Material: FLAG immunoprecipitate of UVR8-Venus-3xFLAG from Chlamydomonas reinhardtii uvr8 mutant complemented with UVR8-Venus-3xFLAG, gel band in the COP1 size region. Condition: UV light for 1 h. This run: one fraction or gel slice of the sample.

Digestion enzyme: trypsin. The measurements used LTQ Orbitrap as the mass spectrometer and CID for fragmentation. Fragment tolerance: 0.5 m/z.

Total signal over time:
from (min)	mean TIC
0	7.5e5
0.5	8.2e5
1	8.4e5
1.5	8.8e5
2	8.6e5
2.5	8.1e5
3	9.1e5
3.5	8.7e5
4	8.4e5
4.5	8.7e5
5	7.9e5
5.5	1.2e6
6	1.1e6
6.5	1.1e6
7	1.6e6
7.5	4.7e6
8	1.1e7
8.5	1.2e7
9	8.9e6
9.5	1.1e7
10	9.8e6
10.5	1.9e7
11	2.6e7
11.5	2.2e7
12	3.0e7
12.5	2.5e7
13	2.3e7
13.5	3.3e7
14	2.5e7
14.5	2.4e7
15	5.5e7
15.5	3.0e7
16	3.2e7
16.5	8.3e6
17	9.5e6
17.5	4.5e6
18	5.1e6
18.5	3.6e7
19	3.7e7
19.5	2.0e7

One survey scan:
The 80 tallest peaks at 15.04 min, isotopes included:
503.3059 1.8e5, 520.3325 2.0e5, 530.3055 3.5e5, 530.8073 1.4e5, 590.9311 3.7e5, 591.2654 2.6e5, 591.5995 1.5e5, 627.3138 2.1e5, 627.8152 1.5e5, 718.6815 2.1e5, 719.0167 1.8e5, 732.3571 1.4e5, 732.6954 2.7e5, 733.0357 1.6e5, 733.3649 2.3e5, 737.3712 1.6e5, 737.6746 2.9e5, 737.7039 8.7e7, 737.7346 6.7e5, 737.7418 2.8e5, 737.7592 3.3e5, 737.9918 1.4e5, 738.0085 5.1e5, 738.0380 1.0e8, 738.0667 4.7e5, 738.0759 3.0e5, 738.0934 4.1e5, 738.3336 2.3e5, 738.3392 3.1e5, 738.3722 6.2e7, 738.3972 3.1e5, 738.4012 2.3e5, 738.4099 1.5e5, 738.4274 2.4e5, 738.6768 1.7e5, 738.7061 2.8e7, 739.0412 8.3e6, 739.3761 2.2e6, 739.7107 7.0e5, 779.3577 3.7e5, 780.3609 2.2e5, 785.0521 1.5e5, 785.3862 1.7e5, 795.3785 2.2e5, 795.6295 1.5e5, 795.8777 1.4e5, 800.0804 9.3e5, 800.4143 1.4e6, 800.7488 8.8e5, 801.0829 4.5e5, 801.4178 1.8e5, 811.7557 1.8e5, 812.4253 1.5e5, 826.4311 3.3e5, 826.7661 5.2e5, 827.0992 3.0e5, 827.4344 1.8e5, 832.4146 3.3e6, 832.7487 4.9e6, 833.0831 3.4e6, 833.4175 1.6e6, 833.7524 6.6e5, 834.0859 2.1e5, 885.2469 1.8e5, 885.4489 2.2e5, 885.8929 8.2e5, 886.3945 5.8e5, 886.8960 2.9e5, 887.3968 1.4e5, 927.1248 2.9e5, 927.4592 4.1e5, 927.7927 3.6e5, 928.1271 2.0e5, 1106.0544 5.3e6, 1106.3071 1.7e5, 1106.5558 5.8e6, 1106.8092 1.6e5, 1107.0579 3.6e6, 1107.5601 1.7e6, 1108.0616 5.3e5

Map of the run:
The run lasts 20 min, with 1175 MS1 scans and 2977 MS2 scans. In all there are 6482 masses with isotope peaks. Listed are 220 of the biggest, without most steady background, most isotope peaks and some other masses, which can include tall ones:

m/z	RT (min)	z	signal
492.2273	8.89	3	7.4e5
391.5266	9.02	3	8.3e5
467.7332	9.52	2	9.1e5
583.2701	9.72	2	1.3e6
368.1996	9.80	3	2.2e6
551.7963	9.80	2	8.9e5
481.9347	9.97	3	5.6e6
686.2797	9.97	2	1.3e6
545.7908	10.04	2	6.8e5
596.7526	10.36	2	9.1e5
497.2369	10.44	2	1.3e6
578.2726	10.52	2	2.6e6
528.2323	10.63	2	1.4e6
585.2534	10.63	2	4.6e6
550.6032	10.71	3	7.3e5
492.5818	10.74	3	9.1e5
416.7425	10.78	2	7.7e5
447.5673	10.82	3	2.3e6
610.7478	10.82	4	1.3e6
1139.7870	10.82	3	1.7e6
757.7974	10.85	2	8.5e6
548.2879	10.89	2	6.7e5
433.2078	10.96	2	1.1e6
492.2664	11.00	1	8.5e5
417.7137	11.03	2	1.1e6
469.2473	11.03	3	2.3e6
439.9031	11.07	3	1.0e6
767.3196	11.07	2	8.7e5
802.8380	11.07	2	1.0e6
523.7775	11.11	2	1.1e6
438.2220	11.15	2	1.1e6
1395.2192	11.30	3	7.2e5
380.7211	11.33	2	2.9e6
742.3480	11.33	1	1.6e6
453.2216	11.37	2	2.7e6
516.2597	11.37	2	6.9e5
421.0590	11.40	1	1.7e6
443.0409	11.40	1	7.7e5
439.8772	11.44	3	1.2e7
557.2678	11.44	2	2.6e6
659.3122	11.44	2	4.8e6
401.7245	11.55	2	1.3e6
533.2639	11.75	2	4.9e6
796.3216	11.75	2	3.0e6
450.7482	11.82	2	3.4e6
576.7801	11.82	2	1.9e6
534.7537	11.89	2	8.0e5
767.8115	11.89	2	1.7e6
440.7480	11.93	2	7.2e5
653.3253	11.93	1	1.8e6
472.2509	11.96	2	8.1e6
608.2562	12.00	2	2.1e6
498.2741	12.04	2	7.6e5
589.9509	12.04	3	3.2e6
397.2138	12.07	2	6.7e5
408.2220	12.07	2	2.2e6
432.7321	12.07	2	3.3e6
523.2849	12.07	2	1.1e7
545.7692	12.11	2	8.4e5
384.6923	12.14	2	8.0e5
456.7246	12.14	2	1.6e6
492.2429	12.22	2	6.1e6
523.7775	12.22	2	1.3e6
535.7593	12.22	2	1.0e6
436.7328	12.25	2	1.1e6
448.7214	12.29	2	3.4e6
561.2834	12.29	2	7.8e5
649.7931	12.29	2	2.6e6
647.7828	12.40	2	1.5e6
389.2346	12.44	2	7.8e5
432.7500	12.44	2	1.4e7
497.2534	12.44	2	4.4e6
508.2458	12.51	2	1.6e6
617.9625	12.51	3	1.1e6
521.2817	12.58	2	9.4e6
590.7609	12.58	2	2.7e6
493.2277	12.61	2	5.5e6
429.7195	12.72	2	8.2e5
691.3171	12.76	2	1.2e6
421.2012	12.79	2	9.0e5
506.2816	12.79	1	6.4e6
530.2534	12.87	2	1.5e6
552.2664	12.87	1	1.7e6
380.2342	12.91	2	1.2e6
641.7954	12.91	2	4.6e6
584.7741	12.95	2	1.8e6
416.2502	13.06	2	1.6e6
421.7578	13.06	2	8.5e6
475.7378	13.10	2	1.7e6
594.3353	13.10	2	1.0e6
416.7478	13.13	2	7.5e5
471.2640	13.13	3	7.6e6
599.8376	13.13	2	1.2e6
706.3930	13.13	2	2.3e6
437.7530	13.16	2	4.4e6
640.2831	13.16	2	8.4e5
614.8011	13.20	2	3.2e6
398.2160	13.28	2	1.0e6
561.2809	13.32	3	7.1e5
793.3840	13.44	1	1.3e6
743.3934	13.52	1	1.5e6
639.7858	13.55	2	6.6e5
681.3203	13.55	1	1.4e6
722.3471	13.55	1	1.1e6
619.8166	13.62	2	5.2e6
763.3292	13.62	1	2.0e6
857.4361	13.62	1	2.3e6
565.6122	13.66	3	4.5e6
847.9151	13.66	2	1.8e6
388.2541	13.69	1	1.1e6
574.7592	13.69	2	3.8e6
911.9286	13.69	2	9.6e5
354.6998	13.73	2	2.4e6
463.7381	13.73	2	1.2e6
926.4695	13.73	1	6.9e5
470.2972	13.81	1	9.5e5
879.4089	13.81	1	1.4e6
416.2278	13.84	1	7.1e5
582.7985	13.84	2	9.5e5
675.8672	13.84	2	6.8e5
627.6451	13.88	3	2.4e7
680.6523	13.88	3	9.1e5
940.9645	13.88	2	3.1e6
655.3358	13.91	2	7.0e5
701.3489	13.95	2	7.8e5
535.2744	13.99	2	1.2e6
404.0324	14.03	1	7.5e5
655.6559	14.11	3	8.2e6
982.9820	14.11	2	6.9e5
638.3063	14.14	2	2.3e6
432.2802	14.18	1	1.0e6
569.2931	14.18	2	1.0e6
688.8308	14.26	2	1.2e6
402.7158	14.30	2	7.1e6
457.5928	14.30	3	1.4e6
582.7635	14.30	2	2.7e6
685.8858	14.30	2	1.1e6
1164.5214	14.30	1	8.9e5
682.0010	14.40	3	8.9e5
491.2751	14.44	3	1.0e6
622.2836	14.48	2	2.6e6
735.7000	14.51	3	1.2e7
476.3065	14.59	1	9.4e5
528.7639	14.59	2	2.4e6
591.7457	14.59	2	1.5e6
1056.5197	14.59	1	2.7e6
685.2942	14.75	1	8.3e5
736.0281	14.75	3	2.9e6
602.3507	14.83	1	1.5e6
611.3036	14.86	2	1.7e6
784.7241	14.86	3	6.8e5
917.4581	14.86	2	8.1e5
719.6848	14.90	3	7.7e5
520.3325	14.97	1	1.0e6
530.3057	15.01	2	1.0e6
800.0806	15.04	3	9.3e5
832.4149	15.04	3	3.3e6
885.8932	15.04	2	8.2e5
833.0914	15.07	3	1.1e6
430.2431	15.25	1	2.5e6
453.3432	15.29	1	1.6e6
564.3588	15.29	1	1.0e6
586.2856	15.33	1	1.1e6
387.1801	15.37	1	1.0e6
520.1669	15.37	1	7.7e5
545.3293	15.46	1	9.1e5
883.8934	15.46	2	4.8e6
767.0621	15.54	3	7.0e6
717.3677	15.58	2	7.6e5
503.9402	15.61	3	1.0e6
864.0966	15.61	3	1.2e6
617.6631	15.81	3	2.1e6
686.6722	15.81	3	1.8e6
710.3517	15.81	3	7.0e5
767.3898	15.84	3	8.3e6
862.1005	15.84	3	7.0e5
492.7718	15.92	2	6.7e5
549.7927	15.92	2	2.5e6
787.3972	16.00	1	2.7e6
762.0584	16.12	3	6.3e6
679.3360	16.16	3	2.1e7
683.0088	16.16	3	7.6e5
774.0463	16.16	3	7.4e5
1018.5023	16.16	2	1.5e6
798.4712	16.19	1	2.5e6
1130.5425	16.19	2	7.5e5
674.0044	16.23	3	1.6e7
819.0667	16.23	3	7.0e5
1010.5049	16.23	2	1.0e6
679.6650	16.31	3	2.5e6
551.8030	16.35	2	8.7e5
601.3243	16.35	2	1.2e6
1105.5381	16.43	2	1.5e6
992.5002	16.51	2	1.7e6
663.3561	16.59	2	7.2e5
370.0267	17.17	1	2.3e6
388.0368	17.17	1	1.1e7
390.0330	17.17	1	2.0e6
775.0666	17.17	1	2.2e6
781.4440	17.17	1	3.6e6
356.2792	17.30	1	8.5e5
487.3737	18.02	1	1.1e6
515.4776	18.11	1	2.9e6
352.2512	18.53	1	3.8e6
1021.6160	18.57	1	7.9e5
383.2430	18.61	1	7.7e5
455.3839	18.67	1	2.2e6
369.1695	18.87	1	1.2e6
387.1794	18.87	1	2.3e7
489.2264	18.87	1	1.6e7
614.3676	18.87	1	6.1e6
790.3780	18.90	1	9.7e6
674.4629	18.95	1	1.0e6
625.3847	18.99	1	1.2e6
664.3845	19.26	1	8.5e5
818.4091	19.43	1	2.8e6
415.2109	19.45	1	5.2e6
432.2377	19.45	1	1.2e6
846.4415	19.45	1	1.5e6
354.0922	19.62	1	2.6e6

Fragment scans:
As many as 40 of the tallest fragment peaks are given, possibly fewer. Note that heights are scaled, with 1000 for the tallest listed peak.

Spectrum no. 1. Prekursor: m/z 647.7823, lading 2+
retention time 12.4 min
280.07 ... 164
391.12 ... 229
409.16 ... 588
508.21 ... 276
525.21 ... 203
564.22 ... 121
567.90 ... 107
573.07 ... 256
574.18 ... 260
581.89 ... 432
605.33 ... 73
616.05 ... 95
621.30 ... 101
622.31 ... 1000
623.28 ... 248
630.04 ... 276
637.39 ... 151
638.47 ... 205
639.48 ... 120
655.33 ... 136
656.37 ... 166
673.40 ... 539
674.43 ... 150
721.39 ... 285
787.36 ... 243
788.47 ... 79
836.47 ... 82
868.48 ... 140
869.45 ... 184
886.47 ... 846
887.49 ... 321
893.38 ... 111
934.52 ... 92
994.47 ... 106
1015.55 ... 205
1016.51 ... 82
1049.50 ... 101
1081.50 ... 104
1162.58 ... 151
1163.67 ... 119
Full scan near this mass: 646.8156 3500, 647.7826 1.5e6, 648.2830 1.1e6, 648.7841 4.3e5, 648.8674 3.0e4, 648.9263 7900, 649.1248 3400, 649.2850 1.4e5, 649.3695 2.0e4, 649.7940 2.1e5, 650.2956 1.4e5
Annotation: y2 280.07 | y3 409.16 | y4 508.21 | y5 622.31 | y6 721.39 | y7 836.47 | y8 893.38 | y9 994.47 | y10 1081.50 | b6 574.18 | b7 673.40 | b8 787.36 | b9 886.47 | b10 1015.55 | b11 1162.58 | y3-H2O 391.12 | y5-NH3 605.33 | b7-H2O 655.33 | b7-NH3 656.37 | b9-H2O 868.48 | b9-NH3 869.45 | y5 iso1 623.28 | b7 iso1 674.43 | b8 iso1 788.47 | b9 iso1 887.49 | b10 iso1 1016.51 | b11 iso1 1163.67
Call: NVSTGDVNVEM[Oxidation]N
Estimated confidence: 99%
Runners-up: none
Protein: Keratin, type I cytoskeletal 10 (KRT10, P13645, Homo sapiens) (or a close relative), a common contaminant

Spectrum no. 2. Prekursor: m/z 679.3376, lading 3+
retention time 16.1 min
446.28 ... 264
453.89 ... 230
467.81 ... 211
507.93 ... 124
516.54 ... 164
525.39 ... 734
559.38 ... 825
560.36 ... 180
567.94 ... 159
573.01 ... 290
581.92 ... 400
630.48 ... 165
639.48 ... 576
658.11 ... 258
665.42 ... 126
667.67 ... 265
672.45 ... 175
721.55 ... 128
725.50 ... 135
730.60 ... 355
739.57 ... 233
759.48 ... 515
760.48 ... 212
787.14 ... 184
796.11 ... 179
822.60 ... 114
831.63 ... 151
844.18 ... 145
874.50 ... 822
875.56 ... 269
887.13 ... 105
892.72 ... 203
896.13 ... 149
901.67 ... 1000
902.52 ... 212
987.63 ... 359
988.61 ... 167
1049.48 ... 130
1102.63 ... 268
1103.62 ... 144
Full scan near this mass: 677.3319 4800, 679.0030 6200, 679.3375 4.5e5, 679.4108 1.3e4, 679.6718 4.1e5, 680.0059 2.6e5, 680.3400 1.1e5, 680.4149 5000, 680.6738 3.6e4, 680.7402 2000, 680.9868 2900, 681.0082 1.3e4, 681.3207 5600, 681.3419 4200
Annotation: y4 446.28 | y5 559.38 | y6 672.45 | y7 759.48 | y8 874.50 | y9 987.63 | y10 1102.63 | y12++ 665.42 | y14++ 787.14 | y15++ 844.18 | y16++ 901.67 | b8++ 467.81 | b9 1049.48 | b9++ 525.39 | b10++ 581.92 | b11++ 639.48 | b13++ 739.57 | b14++ 796.11 | b15++ 831.63 | b16++ 896.13 | b10-H2O++ 573.01 | b11-H2O++ 630.48 | b13-H2O++ 730.60 | b15-H2O++ 822.60 | b16-H2O++ 887.13 | y5 iso1 560.36 | y7 iso1 760.48 | y8 iso1 875.56 | y9 iso1 988.61 | y10 iso1 1103.62
Call: SM[Oxidation]DNSRNLDLDSIIAEVK
Estimated confidence: 99%
Runners-up: none
Protein: Keratin, type II cytoskeletal 2 epidermal (KRT2, P35908, Homo sapiens) (or a close relative), a common contaminant

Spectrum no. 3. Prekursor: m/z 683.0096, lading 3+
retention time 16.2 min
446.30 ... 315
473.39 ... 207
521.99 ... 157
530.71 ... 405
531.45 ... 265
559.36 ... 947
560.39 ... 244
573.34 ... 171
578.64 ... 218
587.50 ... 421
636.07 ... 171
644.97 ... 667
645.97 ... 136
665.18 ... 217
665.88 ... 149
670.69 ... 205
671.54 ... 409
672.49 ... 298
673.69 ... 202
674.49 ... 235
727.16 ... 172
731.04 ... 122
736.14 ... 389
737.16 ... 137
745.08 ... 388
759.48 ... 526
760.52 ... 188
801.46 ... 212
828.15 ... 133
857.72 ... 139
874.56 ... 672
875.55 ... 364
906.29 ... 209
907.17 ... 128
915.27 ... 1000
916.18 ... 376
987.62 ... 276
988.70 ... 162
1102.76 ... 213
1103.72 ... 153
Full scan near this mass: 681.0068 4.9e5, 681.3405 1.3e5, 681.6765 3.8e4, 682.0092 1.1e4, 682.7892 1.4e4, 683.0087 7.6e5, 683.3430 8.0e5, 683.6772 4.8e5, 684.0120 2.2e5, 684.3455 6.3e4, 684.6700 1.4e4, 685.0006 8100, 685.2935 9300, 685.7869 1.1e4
Annotation: y4 446.30 | y5 559.36 | y6 672.49 | y7 759.48 | y8 874.56 | y9 987.62 | y10 1102.76 | y15++ 857.72 | y16++ 915.27 | b8++ 473.39 | b9++ 530.71 | b10++ 587.50 | b11++ 644.97 | b13++ 745.08 | b14++ 801.46 | b9-H2O++ 521.99 | b11-H2O++ 636.07 | b15-H2O++ 828.15 | y5 iso1 560.39 | y7 iso1 760.52 | y8 iso1 875.55 | y9 iso1 988.70 | y10 iso1 1103.72
Call: SMDNNRNLDLDSIIAEVK
Estimated confidence: 99%
Runners-up: none
Protein: Keratin, type II cytoskeletal 5 (KRT5, P13647, Homo sapiens) (or a close relative), a common contaminant

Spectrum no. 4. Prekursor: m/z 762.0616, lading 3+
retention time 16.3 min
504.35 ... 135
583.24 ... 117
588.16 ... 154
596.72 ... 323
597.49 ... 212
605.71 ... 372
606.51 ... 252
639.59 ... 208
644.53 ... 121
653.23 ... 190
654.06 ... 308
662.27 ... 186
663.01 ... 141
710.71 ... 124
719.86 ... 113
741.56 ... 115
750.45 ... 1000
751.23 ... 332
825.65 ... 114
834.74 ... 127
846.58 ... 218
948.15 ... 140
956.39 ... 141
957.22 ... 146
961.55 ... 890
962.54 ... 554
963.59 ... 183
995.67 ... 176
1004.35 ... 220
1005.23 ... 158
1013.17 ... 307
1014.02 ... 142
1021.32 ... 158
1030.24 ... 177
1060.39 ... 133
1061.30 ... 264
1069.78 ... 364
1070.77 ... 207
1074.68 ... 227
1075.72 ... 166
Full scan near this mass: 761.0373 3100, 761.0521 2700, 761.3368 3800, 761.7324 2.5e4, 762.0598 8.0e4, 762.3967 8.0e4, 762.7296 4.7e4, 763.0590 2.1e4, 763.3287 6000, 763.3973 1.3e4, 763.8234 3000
Annotation: y4 504.35 | y7 846.58 | y8 961.55 | y9 1074.68 | b9 995.67 | b11++ 605.71 | b12++ 662.27 | b13++ 719.86 | b15++ 834.74 | b17++ 956.39 | b18++ 1013.17 | b19++ 1069.78 | b15-H2O++ 825.65 | y8 iso1 962.54 | y9 iso1 1075.72
Call: IITHPNFN[Deamidated]GNTLDNDIMLIK
Estimated confidence: 70%
Runners-up: IITHPN[Deamidated]FNGNTLDNDIMLIK (10%); IITHPNFNGN[Deamidated]TLDNDIMLIK (5%)
The fragments leave the site open.
Protein: Trypsin (P00761, Sus scrofa), a common contaminant

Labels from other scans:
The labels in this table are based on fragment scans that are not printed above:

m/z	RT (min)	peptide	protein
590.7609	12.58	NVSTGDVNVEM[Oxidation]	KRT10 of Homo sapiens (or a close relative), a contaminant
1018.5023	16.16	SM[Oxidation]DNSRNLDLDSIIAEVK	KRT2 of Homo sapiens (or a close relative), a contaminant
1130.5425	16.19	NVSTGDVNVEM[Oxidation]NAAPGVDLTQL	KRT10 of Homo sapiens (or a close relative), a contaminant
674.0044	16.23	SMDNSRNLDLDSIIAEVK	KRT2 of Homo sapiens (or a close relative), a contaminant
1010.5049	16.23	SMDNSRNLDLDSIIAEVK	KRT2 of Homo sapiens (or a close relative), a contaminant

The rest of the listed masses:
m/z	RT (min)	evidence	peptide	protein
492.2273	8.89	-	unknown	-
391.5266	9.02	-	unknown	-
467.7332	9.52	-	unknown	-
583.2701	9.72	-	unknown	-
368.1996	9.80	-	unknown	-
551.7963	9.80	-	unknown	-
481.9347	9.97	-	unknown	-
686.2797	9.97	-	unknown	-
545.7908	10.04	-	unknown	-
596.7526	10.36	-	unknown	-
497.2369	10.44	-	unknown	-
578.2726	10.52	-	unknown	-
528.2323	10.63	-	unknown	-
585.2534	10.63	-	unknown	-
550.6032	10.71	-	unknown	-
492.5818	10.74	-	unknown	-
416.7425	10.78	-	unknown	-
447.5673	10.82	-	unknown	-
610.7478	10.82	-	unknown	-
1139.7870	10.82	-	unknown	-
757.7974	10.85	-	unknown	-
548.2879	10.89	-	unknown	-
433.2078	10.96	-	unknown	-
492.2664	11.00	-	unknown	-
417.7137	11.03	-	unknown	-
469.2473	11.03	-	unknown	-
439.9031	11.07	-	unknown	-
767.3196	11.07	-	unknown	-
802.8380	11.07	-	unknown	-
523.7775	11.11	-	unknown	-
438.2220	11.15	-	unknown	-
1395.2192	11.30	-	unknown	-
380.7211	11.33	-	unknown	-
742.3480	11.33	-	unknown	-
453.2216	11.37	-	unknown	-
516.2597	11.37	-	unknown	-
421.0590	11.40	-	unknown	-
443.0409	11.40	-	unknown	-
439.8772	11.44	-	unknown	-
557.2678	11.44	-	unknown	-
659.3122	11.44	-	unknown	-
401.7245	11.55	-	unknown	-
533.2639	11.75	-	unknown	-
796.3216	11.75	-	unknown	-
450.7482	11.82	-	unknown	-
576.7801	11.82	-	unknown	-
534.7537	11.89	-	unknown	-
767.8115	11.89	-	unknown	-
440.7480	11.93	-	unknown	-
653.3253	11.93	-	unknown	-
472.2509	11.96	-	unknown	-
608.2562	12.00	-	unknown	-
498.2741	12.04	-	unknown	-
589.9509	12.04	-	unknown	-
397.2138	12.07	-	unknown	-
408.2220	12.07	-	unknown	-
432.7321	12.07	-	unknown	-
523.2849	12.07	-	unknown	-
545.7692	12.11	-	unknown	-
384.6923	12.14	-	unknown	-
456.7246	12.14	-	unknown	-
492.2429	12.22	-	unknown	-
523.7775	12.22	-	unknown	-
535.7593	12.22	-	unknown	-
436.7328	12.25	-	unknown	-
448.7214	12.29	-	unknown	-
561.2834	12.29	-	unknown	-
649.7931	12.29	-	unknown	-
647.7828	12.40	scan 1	NVSTGDVNVEM[Oxidation]N	KRT10 of Homo sapiens (or a close relative), a contaminant
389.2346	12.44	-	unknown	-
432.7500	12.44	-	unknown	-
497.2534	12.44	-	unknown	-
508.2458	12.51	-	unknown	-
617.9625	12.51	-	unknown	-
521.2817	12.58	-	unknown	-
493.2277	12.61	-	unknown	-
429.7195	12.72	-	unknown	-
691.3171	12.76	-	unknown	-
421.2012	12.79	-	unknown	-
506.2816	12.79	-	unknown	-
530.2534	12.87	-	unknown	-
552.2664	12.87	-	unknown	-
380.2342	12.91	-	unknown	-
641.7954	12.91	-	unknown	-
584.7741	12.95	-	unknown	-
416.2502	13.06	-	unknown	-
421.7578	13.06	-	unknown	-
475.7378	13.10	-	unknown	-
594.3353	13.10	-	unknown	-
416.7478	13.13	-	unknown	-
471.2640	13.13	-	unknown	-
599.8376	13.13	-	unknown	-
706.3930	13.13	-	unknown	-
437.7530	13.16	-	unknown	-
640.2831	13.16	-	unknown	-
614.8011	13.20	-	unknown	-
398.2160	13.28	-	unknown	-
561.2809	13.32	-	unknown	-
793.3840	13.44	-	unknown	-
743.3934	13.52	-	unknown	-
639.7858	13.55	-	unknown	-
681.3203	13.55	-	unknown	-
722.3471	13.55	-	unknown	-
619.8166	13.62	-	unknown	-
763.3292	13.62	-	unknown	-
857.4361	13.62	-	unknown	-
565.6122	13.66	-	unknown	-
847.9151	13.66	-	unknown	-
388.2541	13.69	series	probably an ethoxylated polymer, in a series 44.026 Da apart in neutral mass	-
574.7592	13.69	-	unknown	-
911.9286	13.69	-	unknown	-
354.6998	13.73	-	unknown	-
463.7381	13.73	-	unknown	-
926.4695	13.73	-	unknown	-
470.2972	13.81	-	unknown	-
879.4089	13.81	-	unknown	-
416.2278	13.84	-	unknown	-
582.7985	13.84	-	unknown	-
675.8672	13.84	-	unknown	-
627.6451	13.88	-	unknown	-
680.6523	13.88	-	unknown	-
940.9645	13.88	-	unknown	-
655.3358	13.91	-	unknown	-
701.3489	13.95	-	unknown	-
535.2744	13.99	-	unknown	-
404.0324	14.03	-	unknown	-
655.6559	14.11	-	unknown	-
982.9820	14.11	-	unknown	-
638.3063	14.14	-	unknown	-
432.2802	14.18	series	probably an ethoxylated polymer, in a series 44.026 Da apart in neutral mass	-
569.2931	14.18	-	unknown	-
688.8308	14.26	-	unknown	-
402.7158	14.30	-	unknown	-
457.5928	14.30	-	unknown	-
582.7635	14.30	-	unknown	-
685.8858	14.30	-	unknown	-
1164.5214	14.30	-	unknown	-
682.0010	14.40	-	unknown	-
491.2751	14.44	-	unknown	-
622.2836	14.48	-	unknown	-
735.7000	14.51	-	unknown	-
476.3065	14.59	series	probably an ethoxylated polymer, in a series 44.026 Da apart in neutral mass	-
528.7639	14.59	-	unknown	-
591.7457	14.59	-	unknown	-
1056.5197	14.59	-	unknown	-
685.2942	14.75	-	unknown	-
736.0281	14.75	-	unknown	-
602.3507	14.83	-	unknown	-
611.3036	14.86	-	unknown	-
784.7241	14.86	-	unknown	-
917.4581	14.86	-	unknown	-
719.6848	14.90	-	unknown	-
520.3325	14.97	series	probably an ethoxylated polymer, in a series 44.026 Da apart in neutral mass	-
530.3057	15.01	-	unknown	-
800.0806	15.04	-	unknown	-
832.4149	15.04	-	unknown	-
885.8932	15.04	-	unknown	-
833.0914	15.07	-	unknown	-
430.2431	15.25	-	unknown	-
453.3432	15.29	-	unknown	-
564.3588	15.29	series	probably an ethoxylated polymer, in a series 44.026 Da apart in neutral mass	-
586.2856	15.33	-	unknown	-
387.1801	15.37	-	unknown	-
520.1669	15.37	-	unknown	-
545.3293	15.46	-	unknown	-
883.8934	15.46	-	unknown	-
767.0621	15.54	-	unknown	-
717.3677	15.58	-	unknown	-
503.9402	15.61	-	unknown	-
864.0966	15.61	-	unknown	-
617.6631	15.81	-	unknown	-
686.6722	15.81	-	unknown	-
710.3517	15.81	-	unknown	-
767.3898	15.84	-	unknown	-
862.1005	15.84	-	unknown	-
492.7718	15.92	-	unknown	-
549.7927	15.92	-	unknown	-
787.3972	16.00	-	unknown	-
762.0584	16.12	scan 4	IITHPNFN[Deamidated]GNTLDNDIMLIK (site uncertain)	Trypsin (P00761) of Sus scrofa, a contaminant
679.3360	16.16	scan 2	SM[Oxidation]DNSRNLDLDSIIAEVK	KRT2 of Homo sapiens (or a close relative), a contaminant
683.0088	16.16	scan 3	SMDNNRNLDLDSIIAEVK	KRT5 of Homo sapiens (or a close relative), a contaminant
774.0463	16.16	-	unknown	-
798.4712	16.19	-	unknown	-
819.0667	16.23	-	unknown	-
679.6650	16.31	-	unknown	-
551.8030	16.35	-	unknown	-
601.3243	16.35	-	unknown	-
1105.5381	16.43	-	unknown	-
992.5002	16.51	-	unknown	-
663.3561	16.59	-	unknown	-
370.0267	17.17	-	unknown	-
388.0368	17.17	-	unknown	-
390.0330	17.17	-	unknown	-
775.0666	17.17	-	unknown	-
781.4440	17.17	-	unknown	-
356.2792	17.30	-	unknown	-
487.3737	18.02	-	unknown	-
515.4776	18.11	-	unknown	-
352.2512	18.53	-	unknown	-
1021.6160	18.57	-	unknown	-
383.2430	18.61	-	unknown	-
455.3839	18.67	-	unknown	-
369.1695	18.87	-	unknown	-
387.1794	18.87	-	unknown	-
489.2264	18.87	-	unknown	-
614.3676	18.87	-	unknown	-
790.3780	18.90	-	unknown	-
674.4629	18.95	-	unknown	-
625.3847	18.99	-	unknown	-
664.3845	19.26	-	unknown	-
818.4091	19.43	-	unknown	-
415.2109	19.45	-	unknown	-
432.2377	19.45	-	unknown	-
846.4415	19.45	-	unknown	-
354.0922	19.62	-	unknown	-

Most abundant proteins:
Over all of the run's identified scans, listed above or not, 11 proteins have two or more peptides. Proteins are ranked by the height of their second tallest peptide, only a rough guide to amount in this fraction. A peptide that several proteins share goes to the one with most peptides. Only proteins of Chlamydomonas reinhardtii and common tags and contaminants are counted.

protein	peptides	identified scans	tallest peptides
Trypsin (P00761, Sus scrofa), a common contaminant	8	32	8.7e7 6.3e6 2.6e5
Keratin, type II cytoskeletal 1 (KRT1, P04264, Homo sapiens), a common contaminant	16	20	3.2e6 1.6e6 8.7e5
Keratin, type I cytoskeletal 10 (KRT10, P13645, Homo sapiens), a common contaminant	22	22	2.7e6 1.5e6 7.5e5
COP1 (CHLRE_02g085050v5, A0A141CN33)	34	48	9.5e5 8.8e5 8.5e5
Keratin, type I cytoskeletal 9 (KRT9, P35527, Homo sapiens), a common contaminant	16	19	6.8e5 5.9e5 4.3e5
Keratin, type II cytoskeletal 2 epidermal (KRT2, P35908, Homo sapiens), a common contaminant	16	31	2.1e7 4.5e5 3.3e5
Green fluorescent protein (GFP, P42212, Aequorea victoria)	2	2	1.6e5 1.6e5
Response regulatory domain-containing protein (CHLRE_13g602700v5, A0A2K3D199)	10	13	8.5e5 1.4e5 1.3e5
Keratin, type II cytoskeletal 5 (KRT5, P13647, Homo sapiens), a common contaminant	3	4	7.6e5 9.5e4 5.4e4
UV-B photoreceptor (CHLRE_05g230600v5, A0A141CN32)	2	3	1.2e5 8.6e4
Hornerin (HRNR, Q86YZ3, Homo sapiens), a common contaminant	3	3	1.5e4 1.4e4 5800